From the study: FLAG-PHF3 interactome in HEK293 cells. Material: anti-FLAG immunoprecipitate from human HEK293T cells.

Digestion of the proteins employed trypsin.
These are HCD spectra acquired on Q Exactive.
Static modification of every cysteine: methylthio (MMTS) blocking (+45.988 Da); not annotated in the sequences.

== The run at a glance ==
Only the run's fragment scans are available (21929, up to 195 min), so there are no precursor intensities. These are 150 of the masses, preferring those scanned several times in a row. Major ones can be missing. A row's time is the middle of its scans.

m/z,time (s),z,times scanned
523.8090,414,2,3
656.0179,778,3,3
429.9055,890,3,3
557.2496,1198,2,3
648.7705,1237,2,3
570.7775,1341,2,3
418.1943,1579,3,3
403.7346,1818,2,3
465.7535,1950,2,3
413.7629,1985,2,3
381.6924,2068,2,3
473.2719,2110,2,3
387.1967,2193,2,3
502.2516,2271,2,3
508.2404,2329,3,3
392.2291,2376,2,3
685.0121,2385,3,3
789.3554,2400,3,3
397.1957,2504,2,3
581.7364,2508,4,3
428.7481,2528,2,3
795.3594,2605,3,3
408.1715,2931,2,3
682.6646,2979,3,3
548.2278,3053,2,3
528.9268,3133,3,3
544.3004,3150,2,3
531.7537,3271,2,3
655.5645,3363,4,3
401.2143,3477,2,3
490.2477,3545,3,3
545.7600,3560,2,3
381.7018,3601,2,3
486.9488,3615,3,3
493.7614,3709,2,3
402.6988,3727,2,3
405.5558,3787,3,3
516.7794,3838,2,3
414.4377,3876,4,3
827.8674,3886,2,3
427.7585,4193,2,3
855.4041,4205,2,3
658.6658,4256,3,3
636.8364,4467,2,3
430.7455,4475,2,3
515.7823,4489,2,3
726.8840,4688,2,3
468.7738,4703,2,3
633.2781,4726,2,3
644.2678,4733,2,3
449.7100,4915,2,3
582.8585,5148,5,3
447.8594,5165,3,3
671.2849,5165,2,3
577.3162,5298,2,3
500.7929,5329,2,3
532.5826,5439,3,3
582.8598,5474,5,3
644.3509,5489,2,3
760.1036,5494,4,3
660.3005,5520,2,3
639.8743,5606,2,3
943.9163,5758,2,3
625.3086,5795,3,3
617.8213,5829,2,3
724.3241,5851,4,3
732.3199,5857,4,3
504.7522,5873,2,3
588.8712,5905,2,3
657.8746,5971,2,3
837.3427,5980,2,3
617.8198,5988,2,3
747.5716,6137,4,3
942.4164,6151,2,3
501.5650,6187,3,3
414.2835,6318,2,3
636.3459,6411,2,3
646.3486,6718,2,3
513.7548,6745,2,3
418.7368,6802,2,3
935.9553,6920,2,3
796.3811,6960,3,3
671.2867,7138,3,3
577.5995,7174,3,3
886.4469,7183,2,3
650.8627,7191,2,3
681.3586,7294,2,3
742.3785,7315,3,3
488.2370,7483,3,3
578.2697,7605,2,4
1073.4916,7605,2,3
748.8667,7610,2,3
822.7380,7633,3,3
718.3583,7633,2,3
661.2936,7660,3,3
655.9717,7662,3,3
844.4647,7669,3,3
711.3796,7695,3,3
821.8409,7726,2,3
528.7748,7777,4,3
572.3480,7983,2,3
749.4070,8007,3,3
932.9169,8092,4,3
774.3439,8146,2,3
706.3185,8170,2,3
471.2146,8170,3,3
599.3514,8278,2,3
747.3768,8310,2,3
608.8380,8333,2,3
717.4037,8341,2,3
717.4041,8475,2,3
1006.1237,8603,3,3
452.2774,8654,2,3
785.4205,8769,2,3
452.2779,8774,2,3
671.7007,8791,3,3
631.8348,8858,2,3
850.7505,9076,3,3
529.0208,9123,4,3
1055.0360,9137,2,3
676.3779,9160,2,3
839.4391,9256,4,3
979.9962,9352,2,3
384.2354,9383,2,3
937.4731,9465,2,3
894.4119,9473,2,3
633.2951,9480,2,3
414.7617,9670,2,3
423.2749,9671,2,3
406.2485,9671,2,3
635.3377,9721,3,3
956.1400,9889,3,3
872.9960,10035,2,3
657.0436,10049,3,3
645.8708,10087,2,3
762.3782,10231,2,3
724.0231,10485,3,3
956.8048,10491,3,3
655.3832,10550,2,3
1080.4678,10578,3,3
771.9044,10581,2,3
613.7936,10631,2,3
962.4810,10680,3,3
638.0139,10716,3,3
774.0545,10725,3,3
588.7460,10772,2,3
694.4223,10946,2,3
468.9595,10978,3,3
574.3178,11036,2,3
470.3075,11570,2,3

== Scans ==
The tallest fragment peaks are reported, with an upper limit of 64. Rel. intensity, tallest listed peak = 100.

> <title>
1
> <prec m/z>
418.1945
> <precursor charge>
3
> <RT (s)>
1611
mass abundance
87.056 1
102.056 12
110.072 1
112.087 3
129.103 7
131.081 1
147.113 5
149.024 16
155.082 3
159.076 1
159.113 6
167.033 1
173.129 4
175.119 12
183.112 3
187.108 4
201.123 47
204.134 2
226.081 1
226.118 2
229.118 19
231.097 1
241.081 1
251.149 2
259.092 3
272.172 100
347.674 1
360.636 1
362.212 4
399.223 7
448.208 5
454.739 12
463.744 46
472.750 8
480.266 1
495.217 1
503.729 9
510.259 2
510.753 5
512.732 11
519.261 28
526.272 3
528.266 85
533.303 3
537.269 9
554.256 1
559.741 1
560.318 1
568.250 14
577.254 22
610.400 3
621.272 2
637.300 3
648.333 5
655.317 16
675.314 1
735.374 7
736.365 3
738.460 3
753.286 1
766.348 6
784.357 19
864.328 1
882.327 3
Peak identities: 175.119 -> y1 +R, 272.172 -> y2 +P, 347.674 -> y5++ +VRS(+79.97), 448.208 -> y7++ +NS, 512.732 -> y8++ +E, 577.254 -> y9++ +E, 229.118 -> b2 +VE, 399.223 -> y7-H3PO4++, 463.744 -> y8-H3PO4++, 503.729 -> y8-H2O++, 528.266 -> y9-H3PO4++, 568.250 -> y9-H2O++, 201.123 -> a2, 159.113 -> int. SV-CO, 187.108 -> int. SV, 231.097 -> int. EE-CO, 241.081 -> int. EE-H2O, 259.092 -> int. EE, 87.056 -> imm N, 102.056 -> imm E, 112.087 -> imm R-NH3
Interpretation: VEENSVRS(+79.97)PR, 98%

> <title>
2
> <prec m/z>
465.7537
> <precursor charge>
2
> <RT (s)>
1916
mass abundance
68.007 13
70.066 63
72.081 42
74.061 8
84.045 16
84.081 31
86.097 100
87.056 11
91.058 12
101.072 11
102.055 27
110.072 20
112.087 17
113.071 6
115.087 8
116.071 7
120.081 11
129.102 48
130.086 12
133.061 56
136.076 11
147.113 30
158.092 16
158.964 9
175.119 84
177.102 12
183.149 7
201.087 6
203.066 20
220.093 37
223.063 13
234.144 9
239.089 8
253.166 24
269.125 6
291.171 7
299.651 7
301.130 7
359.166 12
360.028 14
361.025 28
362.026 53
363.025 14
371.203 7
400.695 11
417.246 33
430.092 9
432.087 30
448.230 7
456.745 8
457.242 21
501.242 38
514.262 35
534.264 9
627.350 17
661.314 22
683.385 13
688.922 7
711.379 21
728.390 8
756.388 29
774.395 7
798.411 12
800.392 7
Peak identities: 175.119 -> y1 +R, 417.246 -> y3 +LE, 661.314 -> y5 +ED, 514.262 -> b4, 627.350 -> b5 +L, 756.388 -> b6 +E, 158.092 -> y1-NH3, 800.392 -> y6-NH3, 400.695 -> y6-NH3++, 253.166 -> b2-NH3, 728.390 -> a6, 456.745 -> parent-H2O++, 457.242 -> parent-NH3++, 84.045 -> imm E-H2O, 86.097 -> imm L/I, 102.055 -> imm E, 112.087 -> imm R-NH3
Interpretation: LREDLER, 85%; none of these, 15%

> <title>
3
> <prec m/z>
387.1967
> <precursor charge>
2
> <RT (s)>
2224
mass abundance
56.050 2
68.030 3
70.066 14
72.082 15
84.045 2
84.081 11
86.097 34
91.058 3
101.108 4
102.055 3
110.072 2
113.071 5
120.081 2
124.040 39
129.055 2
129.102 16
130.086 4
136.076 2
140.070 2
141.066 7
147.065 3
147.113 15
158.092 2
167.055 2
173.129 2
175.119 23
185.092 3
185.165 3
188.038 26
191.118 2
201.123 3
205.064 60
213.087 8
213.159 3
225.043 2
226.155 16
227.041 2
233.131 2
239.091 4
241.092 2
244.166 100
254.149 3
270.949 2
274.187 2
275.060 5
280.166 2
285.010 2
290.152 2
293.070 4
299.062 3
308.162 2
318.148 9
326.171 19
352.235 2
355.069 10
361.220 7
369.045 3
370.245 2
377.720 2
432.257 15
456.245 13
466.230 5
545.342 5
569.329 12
Peak identities: 147.113 -> y1 +K, 244.166 -> y2 +P, 456.245 -> y4 +PD, 569.329 -> y5 +L, 205.064 -> b2 +GM(+15.99), 318.148 -> b3 +L, 129.102 -> y1-H2O, 130.086 -> y1-NH3, 226.155 -> y2-H2O, 141.066 -> b2-CH4SO, 254.149 -> b3-CH4SO, 466.230 -> b5-CH4SO, 290.152 -> a3, 185.092 -> int. PD-CO, 213.087 -> int. PD, 326.171 -> int. LPD, 70.066 -> imm P, 84.081 -> imm K-NH3, 86.097 -> imm L/I, 101.108 -> imm K
Interpretation: GM(+15.99)LPDPK, 95%

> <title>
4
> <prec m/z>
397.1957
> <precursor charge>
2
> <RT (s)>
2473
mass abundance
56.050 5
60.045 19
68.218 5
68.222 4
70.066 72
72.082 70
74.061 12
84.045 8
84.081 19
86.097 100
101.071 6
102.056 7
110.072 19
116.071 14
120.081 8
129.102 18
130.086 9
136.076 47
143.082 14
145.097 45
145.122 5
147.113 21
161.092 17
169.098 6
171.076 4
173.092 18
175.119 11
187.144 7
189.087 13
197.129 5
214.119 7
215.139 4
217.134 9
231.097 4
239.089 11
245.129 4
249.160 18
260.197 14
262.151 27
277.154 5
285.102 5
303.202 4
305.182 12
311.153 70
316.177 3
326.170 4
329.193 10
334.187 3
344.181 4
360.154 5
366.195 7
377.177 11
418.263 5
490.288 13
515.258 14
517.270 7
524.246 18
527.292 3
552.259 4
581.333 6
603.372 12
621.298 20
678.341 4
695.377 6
Peak identities: 175.119 -> y1 +R, 262.151 -> y2 +S, 377.177 -> y3 +D, 524.246 -> y4 +F, 621.298 -> y5 +P, 311.153 -> y5++, 173.092 -> b2 +TA, 360.154 -> y3-NH3, 74.061 -> a1, 145.097 -> a2, 60.045 -> imm S, 70.066 -> imm P, 120.081 -> imm F
Interpretation: TAPFDSR, 98%

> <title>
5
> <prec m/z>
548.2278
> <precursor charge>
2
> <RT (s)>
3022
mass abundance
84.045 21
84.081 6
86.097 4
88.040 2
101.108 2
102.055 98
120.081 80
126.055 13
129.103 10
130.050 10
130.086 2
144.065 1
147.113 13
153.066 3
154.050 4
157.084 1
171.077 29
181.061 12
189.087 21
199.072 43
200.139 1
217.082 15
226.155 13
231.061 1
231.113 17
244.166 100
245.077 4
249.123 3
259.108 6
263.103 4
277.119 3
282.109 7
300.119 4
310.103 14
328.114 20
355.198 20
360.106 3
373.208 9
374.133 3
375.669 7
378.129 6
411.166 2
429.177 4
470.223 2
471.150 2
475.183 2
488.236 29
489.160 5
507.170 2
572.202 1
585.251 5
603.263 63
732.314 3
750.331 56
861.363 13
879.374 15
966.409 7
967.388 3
Peak identities: 147.113 -> y1 +K, 244.166 -> y2 +P, 373.208 -> y3 +E, 488.236 -> y4 +D, 603.263 -> y5 +D, 750.331 -> y6 +F, 375.669 -> y6++, 879.374 -> y7 +E, 966.409 -> y8 +S, 217.082 -> b2 +ES, 129.103 -> y1-H2O, 130.086 -> y1-NH3, 226.155 -> y2-H2O, 355.198 -> y3-H2O, 470.223 -> y4-H2O, 585.251 -> y5-H2O, 732.314 -> y6-H2O, 861.363 -> y7-H2O, 199.072 -> b2-H2O, 328.114 -> b3-H2O, 475.183 -> b4-H2O, 102.055 -> a1, 189.087 -> a2, 231.061 -> int. DD, 245.077 -> int. DE, 249.123 -> int. EF-CO, 259.108 -> int. EF-H2O, 263.103 -> int. FD, 277.119 -> int. EF, 360.106 -> int. DDE, 378.129 -> int. FDD, 507.170 -> int. EFDD, 84.045 -> imm E-H2O, 84.081 -> imm K-NH3, 88.040 -> imm D, 101.108 -> imm K, 120.081 -> imm F
Interpretation: ESEFDDEPK, 99%

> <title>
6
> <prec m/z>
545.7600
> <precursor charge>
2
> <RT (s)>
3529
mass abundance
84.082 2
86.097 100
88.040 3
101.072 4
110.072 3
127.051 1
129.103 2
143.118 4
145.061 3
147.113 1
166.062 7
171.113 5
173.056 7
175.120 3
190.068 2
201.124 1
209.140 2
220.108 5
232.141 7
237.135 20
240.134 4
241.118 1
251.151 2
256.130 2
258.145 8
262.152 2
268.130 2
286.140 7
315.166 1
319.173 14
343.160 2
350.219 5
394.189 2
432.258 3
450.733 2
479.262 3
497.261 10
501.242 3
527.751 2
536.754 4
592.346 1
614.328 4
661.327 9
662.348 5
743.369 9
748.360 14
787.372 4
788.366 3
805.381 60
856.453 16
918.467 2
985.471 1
Peak identities: 175.120 -> y1 +R, 262.152 -> y2 +S, 319.173 -> y3 +G, 432.258 -> y4 +I, 661.327 -> y6 +DN, 748.360 -> y7 +S, 805.381 -> y8 +G, 918.467 -> y9 +L, 173.056 -> b2 +DG, 286.140 -> b3 +L, 343.160 -> b4 +G, 787.372 -> y8-H2O, 394.189 -> y8-H2O++, 450.733 -> y9-H2O++, 268.130 -> b3-H2O, 88.040 -> a1, 145.061 -> a2, 258.145 -> a3, 315.166 -> a4, 536.754 -> parent-H2O++, 143.118 -> int. GL-CO, 171.113 -> int. GL, 86.097 -> imm L/I
Interpretation: DGLGSDNIGSR, 99%

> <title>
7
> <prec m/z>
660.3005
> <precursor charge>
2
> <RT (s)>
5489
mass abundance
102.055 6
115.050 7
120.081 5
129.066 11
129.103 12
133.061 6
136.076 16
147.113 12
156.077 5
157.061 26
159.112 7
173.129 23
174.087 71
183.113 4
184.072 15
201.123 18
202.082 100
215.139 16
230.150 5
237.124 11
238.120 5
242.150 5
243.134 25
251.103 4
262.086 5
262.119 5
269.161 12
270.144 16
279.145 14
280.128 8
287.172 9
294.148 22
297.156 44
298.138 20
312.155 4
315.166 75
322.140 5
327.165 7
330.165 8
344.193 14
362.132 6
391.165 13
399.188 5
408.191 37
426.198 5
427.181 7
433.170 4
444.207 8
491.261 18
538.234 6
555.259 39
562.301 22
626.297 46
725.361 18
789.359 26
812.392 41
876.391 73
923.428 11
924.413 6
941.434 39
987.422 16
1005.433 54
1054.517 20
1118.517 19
Peak identities: 147.113 -> y1 +K, 294.148 -> y2 +M(+15.99), 408.191 -> y3 +N, 555.259 -> y4 +F, 626.297 -> y5 +A, 789.359 -> y6 +Y, 876.391 -> y7 +S, 1005.433 -> y8 +E, 1118.517 -> y9 +L, 202.082 -> b2 +NS, 315.166 -> b3 +L, 444.207 -> b4 +E, 129.103 -> y1-H2O, 230.150 -> y2-CH4SO, 344.193 -> y3-CH4SO, 391.165 -> y3-NH3, 491.261 -> y4-CH4SO, 538.234 -> y4-NH3, 562.301 -> y5-CH4SO, 725.361 -> y6-CH4SO, 812.392 -> y7-CH4SO, 941.434 -> y8-CH4SO, 987.422 -> y8-H2O, 1054.517 -> y9-CH4SO, 184.072 -> b2-H2O, 297.156 -> b3-H2O, 298.138 -> b3-NH3, 426.198 -> b4-H2O, 427.181 -> b4-NH3, 174.087 -> a2, 287.172 -> a3, 173.129 -> int. SL-CO, 183.113 -> int. SL-H2O, 201.123 -> int. SL, 215.139 -> int. LE-CO, 243.134 -> int. LE, 251.103 -> int. SY, 262.086 -> int. NM(+15.99), 262.119 -> int. FN, 312.155 -> int. SLE-H2O, 322.140 -> int. SYA, 330.165 -> int. SLE, 102.055 -> imm E, 120.081 -> imm F, 136.076 -> imm Y
Interpretation: NSLESYAFNM(+15.99)K, 99%

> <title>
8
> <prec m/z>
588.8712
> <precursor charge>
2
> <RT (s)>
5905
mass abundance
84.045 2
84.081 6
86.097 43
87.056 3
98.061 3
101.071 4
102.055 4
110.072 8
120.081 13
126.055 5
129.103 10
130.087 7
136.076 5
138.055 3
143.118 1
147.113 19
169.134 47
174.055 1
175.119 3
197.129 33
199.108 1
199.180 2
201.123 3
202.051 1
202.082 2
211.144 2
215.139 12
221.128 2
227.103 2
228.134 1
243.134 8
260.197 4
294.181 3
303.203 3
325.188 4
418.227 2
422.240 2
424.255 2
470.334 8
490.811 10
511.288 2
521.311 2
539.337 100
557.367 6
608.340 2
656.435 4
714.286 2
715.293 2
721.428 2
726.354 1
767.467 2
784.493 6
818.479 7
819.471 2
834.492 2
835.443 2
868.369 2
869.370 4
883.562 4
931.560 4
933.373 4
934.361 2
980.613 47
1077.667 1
Peak identities: 147.113 -> y1 +K, 260.197 -> y2 +I, 470.334 -> y4 +PL, 557.367 -> y5 +S, 656.435 -> y6 +V, 784.493 -> y7 +Q, 883.562 -> y8 +V, 980.613 -> y9 +P, 490.811 -> y9++, 1077.667 -> y10 +P, 539.337 -> y10++, 197.129 -> b2 +VP, 294.181 -> b3 +P, 521.311 -> b5 +VQ, 129.103 -> y1-H2O, 130.087 -> y1-NH3, 767.467 -> y7-NH3, 169.134 -> a2, 211.144 -> int. PL, 228.134 -> int. VQ, 325.188 -> int. PVQ, 422.240 -> int. PPVQ, 424.255 -> int. PVQV, 511.288 -> int. PVQVS, 608.340 -> int. PPVQVS, 84.045 -> imm Q-NH3, 84.081 -> imm K-NH3, 86.097 -> imm L/I, 101.071 -> imm Q
Interpretation: VPPVQVSPLIK, 99%

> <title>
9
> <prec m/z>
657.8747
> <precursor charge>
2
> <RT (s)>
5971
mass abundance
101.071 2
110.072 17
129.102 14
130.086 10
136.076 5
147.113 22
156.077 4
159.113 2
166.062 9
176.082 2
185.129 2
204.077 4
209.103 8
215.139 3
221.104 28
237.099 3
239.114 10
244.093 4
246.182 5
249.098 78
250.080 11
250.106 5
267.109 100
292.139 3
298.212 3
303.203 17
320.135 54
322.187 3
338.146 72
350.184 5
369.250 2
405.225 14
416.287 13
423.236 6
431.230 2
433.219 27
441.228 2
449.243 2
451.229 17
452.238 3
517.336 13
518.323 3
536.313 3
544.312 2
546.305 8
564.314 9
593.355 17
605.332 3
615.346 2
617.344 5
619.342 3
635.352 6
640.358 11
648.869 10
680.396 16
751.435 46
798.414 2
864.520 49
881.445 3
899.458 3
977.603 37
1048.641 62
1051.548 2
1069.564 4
Peak identities: 147.113 -> y1 +K, 246.182 -> y2 +V, 303.203 -> y3 +G, 416.287 -> y4 +L, 517.336 -> y5 +T, 680.396 -> y6 +Y, 751.435 -> y7 +A, 864.520 -> y8 +L, 977.603 -> y9 +L, 1048.641 -> y10 +A, 593.355 -> y11++ +H, 267.109 -> b2 +EH, 338.146 -> b3 +A, 451.229 -> b4 +L, 564.314 -> b5 +L, 635.352 -> b6 +A, 798.414 -> b7 +Y, 899.458 -> b8 +T, 1069.564 -> b10 +LG, 129.102 -> y1-H2O, 130.086 -> y1-NH3, 249.098 -> b2-H2O, 320.135 -> b3-H2O, 433.219 -> b4-H2O, 546.305 -> b5-H2O, 617.344 -> b6-H2O, 881.445 -> b8-H2O, 441.228 -> b8-H2O++, 1051.548 -> b10-H2O, 239.114 -> a2, 423.236 -> a4, 648.869 -> parent-H2O++, 185.129 -> int. AL, 209.103 -> int. HA, 215.139 -> int. TL, 298.212 -> int. ALL, 322.187 -> int. HAL, 369.250 -> int. ALLA, 449.243 -> int. LAYT, 110.072 -> imm H, 136.076 -> imm Y
Interpretation: EHALLAYTLGVK, 99%

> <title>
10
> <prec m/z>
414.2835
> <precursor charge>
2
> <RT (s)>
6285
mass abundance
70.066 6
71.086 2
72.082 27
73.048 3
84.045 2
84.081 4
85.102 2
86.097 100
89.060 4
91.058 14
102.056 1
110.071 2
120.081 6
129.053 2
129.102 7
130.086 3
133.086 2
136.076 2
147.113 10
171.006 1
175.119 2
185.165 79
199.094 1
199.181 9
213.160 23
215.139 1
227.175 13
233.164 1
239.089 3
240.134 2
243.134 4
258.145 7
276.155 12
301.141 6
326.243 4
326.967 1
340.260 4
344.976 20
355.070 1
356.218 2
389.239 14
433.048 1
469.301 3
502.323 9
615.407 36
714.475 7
Peak identities: 147.113 -> y1 +K, 389.239 -> y3 +EL, 502.323 -> y4 +L, 615.407 -> y5 +L, 213.160 -> b2 +VL, 326.243 -> b3 +L, 129.102 -> y1-H2O, 130.086 -> y1-NH3, 185.165 -> a2, 199.181 -> int. LL-CO, 215.139 -> int. LE-CO, 227.175 -> int. LL, 243.134 -> int. LE, 340.260 -> int. LLL, 356.218 -> int. LLE, 469.301 -> int. LLLE, 72.082 -> imm V, 84.045 -> imm E-H2O, 84.081 -> imm K-NH3, 86.097 -> imm L/I, 102.056 -> imm E
Interpretation: VLLLELK, 55%; VLLLLEK, 30%
Two adjacent residues could be the other way round.

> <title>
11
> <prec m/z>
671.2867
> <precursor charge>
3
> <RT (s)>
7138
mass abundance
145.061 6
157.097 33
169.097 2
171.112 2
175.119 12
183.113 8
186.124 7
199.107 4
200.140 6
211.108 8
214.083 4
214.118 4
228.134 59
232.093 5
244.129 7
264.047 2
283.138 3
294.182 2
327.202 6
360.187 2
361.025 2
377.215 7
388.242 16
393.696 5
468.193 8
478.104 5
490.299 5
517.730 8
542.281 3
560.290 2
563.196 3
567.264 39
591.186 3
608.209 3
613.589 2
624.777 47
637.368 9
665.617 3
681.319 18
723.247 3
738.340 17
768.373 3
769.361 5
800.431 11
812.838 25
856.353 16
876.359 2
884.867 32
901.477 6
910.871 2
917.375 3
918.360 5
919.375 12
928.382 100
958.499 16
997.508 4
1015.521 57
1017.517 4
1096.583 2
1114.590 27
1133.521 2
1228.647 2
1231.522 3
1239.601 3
Peak identities: 175.119 -> y1 +R, 388.242 -> y3 +GR, 560.290 -> y5 +GD, 393.696 -> y7++ +PE, 468.193 -> y8++ +C, 517.730 -> y9++ +V, 1133.521 -> y10 +V, 567.264 -> y10++, 624.777 -> y11++ +D, 681.319 -> y12++ +I, 738.340 -> y13++ +N, 812.838 -> y14++ +C, 856.353 -> y15++ +S, 884.867 -> y16++ +G, 928.382 -> y17++ +S, 157.097 -> b2 +GV, 244.129 -> b3 +S, 919.375 -> b18++, 542.281 -> y5-H2O, 768.373 -> y7-H2O, 769.361 -> y7-NH3, 917.375 -> y8-H2O, 918.360 -> y8-NH3, 1231.522 -> y11-NH3, 876.359 -> y16-NH3++, 283.138 -> b4-H2O, 665.617 -> parent-NH3+++, 145.061 -> int. SG, 200.140 -> int. NI-CO, 214.083 -> int. SGS-H2O, 228.134 -> int. NI, 232.093 -> int. SGS, 264.047 -> int. CN
Interpretation: GVSGSCNIDVVCPEGDGRR, 99%

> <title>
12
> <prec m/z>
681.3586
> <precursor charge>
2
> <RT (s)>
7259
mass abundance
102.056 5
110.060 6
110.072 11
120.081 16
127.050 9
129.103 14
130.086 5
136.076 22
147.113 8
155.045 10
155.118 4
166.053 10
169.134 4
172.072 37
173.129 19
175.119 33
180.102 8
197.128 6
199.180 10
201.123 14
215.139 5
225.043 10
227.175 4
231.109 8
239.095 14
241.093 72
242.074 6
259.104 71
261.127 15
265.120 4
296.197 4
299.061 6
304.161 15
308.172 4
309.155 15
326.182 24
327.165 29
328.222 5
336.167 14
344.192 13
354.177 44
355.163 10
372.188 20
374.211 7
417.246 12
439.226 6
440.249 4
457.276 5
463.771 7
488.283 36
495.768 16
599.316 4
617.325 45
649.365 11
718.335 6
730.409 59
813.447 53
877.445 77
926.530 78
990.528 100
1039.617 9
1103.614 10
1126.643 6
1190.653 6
Peak identities: 175.119 -> y1 +R, 304.161 -> y2 +E, 417.246 -> y3 +L, 488.283 -> y4 +A, 617.325 -> y5 +E, 730.409 -> y6 +L, 877.445 -> y7 +M(+15.99), 439.226 -> y7++, 990.528 -> y8 +I, 495.768 -> y8++, 1103.614 -> y9 +I, 1190.653 -> y10 +S, 172.072 -> b2 +GN, 259.104 -> b3 +S, 372.188 -> b4 +I, 599.316 -> y5-H2O, 813.447 -> y7-CH4SO, 926.530 -> y8-CH4SO, 463.771 -> y8-CH4SO++, 1039.617 -> y9-CH4SO, 1126.643 -> y10-CH4SO, 155.045 -> b2-NH3, 241.093 -> b3-H2O, 242.074 -> b3-NH3, 354.177 -> b4-H2O, 355.163 -> b4-NH3, 231.109 -> a3, 344.192 -> a4, 173.129 -> int. SI-CO, 199.180 -> int. II-CO, 201.123 -> int. SI, 227.175 -> int. II, 261.127 -> int. IM(+15.99), 374.211 -> int. IIM(+15.99), 102.056 -> imm E
Interpretation: GNSIIM(+15.99)LEALER, 99%

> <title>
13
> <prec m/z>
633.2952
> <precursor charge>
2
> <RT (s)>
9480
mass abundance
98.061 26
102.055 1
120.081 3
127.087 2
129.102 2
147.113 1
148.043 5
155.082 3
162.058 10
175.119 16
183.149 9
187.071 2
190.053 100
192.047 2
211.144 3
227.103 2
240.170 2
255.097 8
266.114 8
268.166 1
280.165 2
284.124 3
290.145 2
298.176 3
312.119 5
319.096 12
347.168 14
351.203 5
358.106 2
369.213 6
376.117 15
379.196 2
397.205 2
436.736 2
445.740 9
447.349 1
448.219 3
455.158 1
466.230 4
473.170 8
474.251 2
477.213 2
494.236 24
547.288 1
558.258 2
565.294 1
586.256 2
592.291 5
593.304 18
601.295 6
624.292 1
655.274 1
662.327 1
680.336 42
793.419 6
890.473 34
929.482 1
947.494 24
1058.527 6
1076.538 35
Peak identities: 175.119 -> y1 +R, 290.145 -> y2 +D, 347.168 -> y3 +G, 494.236 -> y4 +F, 593.304 -> y5 +V, 680.336 -> y6 +S, 793.419 -> y7 +L, 890.473 -> y8 +P, 445.740 -> y8++, 947.494 -> y9 +G, 474.251 -> y9++, 1076.538 -> y10 +E, 190.053 -> b1 +(+42.01)-M(+15.99), 319.096 -> b2 +E, 376.117 -> b3 +G, 473.170 -> b4 +P, 586.256 -> b5 +L, 477.213 -> y4-NH3, 662.327 -> y6-H2O, 436.736 -> y8-H2O++, 929.482 -> y9-H2O, 1058.527 -> y10-H2O, 255.097 -> b2-CH4SO, 312.119 -> b3-CH4SO, 358.106 -> b3-H2O, 455.158 -> b4-H2O, 655.274 -> b6-H2O, 162.058 -> a1, 558.258 -> a5, 601.295 -> parent-CH4SO++, 624.292 -> parent-H2O++, 127.087 -> int. GP-CO, 155.082 -> int. GP, 183.149 -> int. PL-CO, 187.071 -> int. EG, 211.144 -> int. PL, 266.114 -> int. EGP-H2O, 268.166 -> int. GPL, 280.165 -> int. PLS-H2O, 284.124 -> int. EGP, 298.176 -> int. PLS, 397.205 -> int. EGPL, 102.055 -> imm E, 120.081 -> imm F
Interpretation: (+42.01)-M(+15.99)EGPLSVFGDR, 99%

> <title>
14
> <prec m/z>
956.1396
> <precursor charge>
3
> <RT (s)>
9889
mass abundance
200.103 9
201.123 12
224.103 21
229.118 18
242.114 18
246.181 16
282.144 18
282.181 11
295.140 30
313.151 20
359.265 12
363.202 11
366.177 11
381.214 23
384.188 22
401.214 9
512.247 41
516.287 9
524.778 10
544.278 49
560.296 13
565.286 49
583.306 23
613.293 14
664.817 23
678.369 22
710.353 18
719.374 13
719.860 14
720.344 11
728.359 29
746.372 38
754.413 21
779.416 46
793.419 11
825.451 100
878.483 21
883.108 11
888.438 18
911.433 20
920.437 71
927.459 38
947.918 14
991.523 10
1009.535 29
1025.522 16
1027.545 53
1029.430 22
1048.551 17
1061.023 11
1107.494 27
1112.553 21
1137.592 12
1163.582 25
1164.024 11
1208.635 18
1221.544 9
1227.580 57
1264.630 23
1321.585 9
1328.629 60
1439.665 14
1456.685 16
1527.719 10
Peak identities: 246.181 -> y2 +VK, 359.265 -> y3 +L, 565.286 -> y5 +GC, 678.369 -> y6 +L, 779.416 -> y7 +T, 878.483 -> y8 +V, 1025.522 -> y9 +M(+15.99), 1112.553 -> y10 +S, 1227.580 -> y11 +N(+0.98), 1328.629 -> y12 +T, 664.817 -> y12++, 1456.685 -> y13 +Q, 1527.719 -> y14 +A, 920.437 -> y18++, 1061.023 -> y21++ +PLA, 583.306 -> b6, 746.372 -> b7 +Y, 1027.545 -> b10 +PLA, 1048.551 -> y10-CH4SO, 1163.582 -> y11-CH4SO, 1264.630 -> y12-CH4SO, 1439.665 -> y13-NH3, 888.438 -> y18-CH4SO++, 911.433 -> y18-H2O++, 282.144 -> b3-H2O, 728.359 -> b7-H2O, 1009.535 -> b10-H2O, 200.103 -> int. AQ, 201.123 -> int. VT, 224.103 -> int. PGS-H2O, 242.114 -> int. PGS, 282.181 -> int. PLA, 313.151 -> int. APGS, 381.214 -> int. PPSV, 384.188 -> int. PGSAA, 512.247 -> int. PGSAAQ, 544.278 -> int. PPSVY
Interpretation: TTPPSVYPLAPGSAAQTN(+0.98)SM(+15.99)VTLGCLVK, 99%

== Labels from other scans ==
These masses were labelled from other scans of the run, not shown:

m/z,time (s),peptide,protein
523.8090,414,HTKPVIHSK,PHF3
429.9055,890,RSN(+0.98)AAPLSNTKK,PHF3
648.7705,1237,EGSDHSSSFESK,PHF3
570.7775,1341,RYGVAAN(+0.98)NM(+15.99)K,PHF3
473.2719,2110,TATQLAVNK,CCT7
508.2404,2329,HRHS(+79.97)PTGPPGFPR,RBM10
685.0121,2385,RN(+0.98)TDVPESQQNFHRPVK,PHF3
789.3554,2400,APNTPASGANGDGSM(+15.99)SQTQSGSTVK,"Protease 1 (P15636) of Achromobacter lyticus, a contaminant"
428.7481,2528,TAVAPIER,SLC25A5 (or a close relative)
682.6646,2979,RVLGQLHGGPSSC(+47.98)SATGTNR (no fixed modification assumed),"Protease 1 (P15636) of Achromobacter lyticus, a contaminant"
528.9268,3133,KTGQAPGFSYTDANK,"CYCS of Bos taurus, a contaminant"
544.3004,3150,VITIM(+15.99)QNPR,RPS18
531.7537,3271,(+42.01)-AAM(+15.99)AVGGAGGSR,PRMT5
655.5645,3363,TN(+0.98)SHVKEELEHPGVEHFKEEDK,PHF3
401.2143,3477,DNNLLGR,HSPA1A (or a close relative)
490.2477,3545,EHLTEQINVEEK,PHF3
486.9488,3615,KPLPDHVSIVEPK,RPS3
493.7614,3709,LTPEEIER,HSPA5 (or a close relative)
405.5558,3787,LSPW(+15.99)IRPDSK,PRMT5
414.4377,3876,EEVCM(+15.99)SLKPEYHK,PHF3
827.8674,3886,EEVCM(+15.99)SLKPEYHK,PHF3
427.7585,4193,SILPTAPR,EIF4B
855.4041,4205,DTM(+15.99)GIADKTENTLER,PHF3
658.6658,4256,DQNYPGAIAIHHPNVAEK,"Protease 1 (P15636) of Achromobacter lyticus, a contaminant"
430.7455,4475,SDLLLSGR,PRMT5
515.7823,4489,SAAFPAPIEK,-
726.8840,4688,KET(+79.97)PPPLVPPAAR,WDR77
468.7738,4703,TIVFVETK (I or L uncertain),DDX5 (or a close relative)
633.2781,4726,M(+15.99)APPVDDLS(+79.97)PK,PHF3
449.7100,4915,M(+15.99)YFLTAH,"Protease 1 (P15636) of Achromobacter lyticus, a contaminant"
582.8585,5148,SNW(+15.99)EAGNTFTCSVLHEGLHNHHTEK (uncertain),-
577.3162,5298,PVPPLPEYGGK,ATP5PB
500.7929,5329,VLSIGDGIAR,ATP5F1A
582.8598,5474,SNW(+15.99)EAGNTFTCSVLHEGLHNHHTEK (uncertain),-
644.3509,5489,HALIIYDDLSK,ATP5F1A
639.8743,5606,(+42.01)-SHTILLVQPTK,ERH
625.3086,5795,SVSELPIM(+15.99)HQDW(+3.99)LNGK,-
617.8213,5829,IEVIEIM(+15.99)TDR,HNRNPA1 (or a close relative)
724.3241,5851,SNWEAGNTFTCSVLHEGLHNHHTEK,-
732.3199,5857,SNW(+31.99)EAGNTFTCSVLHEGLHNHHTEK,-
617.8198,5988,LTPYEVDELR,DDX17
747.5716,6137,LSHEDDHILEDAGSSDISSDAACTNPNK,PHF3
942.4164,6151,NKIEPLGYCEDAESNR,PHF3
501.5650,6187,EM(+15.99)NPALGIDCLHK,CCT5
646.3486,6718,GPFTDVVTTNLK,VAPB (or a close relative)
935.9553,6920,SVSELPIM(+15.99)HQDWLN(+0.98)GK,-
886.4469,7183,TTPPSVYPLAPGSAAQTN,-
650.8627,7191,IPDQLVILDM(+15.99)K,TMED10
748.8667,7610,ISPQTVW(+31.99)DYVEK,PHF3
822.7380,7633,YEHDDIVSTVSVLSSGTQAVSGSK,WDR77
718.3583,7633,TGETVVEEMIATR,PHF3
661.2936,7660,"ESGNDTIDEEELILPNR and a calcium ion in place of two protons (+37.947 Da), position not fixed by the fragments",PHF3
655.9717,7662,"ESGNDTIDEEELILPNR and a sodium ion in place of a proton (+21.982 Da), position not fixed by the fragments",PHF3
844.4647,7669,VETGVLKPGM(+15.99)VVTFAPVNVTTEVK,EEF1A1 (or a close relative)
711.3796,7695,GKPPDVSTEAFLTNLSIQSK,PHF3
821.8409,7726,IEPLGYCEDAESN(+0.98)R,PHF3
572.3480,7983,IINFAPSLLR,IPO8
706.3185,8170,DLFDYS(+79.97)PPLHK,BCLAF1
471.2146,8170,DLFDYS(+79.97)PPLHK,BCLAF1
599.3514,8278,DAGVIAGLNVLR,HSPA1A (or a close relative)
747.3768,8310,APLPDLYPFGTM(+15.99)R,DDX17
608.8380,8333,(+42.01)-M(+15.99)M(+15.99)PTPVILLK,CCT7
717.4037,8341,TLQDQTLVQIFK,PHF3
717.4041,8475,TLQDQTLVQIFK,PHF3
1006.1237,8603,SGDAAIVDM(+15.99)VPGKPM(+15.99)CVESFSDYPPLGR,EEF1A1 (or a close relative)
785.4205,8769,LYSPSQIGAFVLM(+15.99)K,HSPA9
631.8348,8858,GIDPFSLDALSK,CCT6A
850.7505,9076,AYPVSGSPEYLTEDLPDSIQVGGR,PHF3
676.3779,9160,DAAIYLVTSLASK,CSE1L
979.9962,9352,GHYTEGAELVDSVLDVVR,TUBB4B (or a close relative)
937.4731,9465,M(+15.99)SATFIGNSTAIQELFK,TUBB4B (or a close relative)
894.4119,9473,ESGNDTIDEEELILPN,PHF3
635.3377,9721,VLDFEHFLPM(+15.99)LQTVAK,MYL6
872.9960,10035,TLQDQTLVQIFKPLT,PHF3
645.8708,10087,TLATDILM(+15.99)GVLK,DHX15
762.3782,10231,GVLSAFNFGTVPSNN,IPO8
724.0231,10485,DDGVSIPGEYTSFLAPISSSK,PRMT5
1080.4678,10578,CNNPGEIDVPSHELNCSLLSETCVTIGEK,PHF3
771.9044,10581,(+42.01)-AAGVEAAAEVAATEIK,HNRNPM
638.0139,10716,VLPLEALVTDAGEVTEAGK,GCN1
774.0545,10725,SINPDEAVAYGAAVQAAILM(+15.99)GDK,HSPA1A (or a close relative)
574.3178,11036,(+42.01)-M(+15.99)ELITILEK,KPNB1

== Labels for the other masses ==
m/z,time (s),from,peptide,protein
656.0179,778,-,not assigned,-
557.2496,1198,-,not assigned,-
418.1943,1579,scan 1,VEENSVRS(+79.97)PR,PHF3
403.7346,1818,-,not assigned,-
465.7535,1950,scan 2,LREDLER,RPS18 (or a close relative)
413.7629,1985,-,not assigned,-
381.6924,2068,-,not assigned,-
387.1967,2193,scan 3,GM(+15.99)LPDPK,SLC25A5 (or a close relative)
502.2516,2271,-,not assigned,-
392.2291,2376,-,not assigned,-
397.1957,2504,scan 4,TAPFDSR,COX6B1
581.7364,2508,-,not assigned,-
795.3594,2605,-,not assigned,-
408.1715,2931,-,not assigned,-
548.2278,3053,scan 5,ESEFDDEPK,THRAP3
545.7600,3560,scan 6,DGLGSDNIGSR,RBM10
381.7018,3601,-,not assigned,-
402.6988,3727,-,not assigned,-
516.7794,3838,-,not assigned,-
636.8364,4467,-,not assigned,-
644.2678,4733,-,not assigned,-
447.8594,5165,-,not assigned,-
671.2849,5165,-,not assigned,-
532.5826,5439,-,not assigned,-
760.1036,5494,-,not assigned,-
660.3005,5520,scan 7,NSLESYAFNM(+15.99)K,HSPA8
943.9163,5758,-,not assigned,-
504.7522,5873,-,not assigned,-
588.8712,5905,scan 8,VPPVQVSPLIK,ATP5ME
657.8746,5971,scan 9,EHALLAYTLGVK,EEF1A1 (or a close relative)
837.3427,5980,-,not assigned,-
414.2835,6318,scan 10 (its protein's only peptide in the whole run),VLLLELK (uncertain),"PPP1R16B, if the peptide is right (rests on one peptide)"
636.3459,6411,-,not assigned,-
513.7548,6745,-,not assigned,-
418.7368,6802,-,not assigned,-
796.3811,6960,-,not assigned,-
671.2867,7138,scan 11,GVSGSCNIDVVCPEGDGRR,"Protease 1 (P15636) of Achromobacter lyticus, a contaminant"
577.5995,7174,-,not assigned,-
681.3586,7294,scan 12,GNSIIM(+15.99)LEALER,SNRPGP15 (or a close relative)
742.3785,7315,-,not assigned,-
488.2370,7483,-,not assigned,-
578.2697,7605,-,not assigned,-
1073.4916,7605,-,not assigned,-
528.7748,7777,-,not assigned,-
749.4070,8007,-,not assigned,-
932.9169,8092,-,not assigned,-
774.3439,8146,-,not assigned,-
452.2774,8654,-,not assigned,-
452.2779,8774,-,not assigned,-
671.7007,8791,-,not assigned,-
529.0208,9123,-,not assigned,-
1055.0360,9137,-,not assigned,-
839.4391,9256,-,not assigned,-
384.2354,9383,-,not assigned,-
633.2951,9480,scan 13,(+42.01)-M(+15.99)EGPLSVFGDR,TCP1
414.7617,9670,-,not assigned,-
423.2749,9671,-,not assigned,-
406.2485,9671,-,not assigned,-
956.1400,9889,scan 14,TTPPSVYPLAPGSAAQTN(+0.98)SM(+15.99)VTLGCLVK,-
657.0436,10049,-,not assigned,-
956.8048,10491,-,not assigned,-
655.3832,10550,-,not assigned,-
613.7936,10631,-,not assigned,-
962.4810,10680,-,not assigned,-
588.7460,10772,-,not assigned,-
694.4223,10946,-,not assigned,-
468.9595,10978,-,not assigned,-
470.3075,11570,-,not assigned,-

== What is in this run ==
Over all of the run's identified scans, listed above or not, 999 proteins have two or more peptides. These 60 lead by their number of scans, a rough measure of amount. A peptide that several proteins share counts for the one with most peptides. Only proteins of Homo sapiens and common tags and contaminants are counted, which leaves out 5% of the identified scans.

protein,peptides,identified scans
"PHD finger protein 3 (PHF3, Q92576)",251,1408
"Heat shock cognate 71 kDa protein (HSPA8, P11142)",38,150
"Protease 1 (P15636, Achromobacter lyticus), a common contaminant",24,150
"Protein arginine N-methyltransferase 5 (PRMT5, O14744)",38,141
"Tubulin beta-4B chain (TUBB4B, P68371)",32,139
"RNA-binding protein 10 (RBM10, P98175)",44,130
"Thyroid hormone receptor-associated protein 3 (THRAP3, Q9Y2W1)",51,121
"Filamin-A (FLNA, P21333)",82,119
"Serine/threonine-protein kinase 38 (STK38, Q15208)",22,110
"Heat shock 70 kDa protein 1A (HSPA1A, P0DMV8)",32,95
"Bcl-2-associated transcription factor 1 (BCLAF1, Q9NYF8)",39,90
"Probable ATP-dependent RNA helicase DDX17 (DDX17, Q92841)",36,81
"Tubulin alpha-1B chain (TUBA1B, P68363) (or a close relative)",24,81
"DNA-directed RNA polymerase II subunit RPB1 (POLR2A, P24928)",58,79
"Myosin-9 (MYH9, P35579)",62,74
"Endoplasmic reticulum chaperone BiP (HSPA5, P11021)",36,70
"Methylosome protein WDR77 (WDR77, Q9BQA1)",14,69
"DNA-dependent protein kinase catalytic subunit (PRKDC, P78527)",52,66
"Poly [ADP-ribose] polymerase 1 (PARP1, P09874)",38,66
"THO complex subunit 4 (ALYREF, Q86V81)",14,65
"ATP synthase F(1) complex subunit beta, mitochondrial (ATP5F1B, P06576)",23,64
"Elongation factor 1-alpha 1 (EEF1A1, P68104) (or a close relative)",22,61
"Calnexin (CANX, P27824)",25,60
"Cytoskeleton-associated protein 5 (CKAP5, Q14008)",45,59
"Eukaryotic translation initiation factor 4B (EIF4B, P23588)",25,59
"ATP synthase F(1) complex subunit alpha, mitochondrial (ATP5F1A, P25705)",25,58
"OTU domain-containing protein 4 (OTUD4, Q01804)",34,57
"Histone H4 (H4C1, P62805)",11,57
"Transitional endoplasmic reticulum ATPase (VCP, P55072)",36,56
"DNA-directed RNA polymerase II subunit RPB2 (POLR2B, P30876)",44,55
"General transcription factor II-I (GTF2I, P78347)",31,54
"Kinesin-like protein KIF11 (KIF11, P52732)",38,52
"Matrin-3 (MATR3, P43243)",26,52
"Stress-70 protein, mitochondrial (HSPA9, P38646)",27,51
"T-complex protein 1 subunit eta (CCT7, Q99832)",26,51
"Histone H2B type 3-B (H2BC26, Q8N257) (or a close relative)",7,51
"T-complex protein 1 subunit alpha (TCP1, P17987)",23,50
"Heterogeneous nuclear ribonucleoprotein M (HNRNPM, P52272)",29,49
"Trypsin (P00761, Sus scrofa), a common contaminant",12,47
"Heterogeneous nuclear ribonucleoprotein H (HNRNPH1, P31943)",20,46
"Transcription elongation factor SPT6 (SUPT6H, Q7KZ85)",35,45
"T-complex protein 1 subunit epsilon (CCT5, P48643)",22,44
"T-complex protein 1 subunit theta (CCT8, P50990)",26,43
"U4/U6 small nuclear ribonucleoprotein Prp31 (PRPF31, Q8WWY3)",21,43
"Rho-associated protein kinase 1 (ROCK1, Q13464)",40,42
"Sodium/potassium-transporting ATPase subunit alpha-1 (ATP1A1, P05023)",28,42
"Importin-8 (IPO8, O15397)",23,42
"Heterogeneous nuclear ribonucleoprotein U (HNRNPU, Q00839)",23,41
"Structural maintenance of chromosomes protein 4 (SMC4, Q9NTJ3)",33,40
"Coatomer subunit alpha (COPA, P53621)",29,39
"T-complex protein 1 subunit gamma (CCT3, P49368)",27,39
"Splicing factor, proline- and glutamine-rich (SFPQ, P23246)",22,39
"Stalled ribosome sensor GCN1 (GCN1, Q92616)",29,38
"60 kDa heat shock protein, mitochondrial (HSPD1, P10809)",25,37
"Exportin-2 (CSE1L, P55060)",22,37
"Probable ATP-dependent RNA helicase DDX5 (DDX5, P17844)",21,37
"T-complex protein 1 subunit zeta (CCT6A, P40227)",20,37
"Heterogeneous nuclear ribonucleoproteins C1/C2 (HNRNPC, P07910)",15,37
"Dolichyl-diphosphooligosaccharide--protein glycosyltransferase subunit 1 (RPN1, P04843)",21,36
"D-3-phosphoglycerate dehydrogenase (PHGDH, O43175)",18,36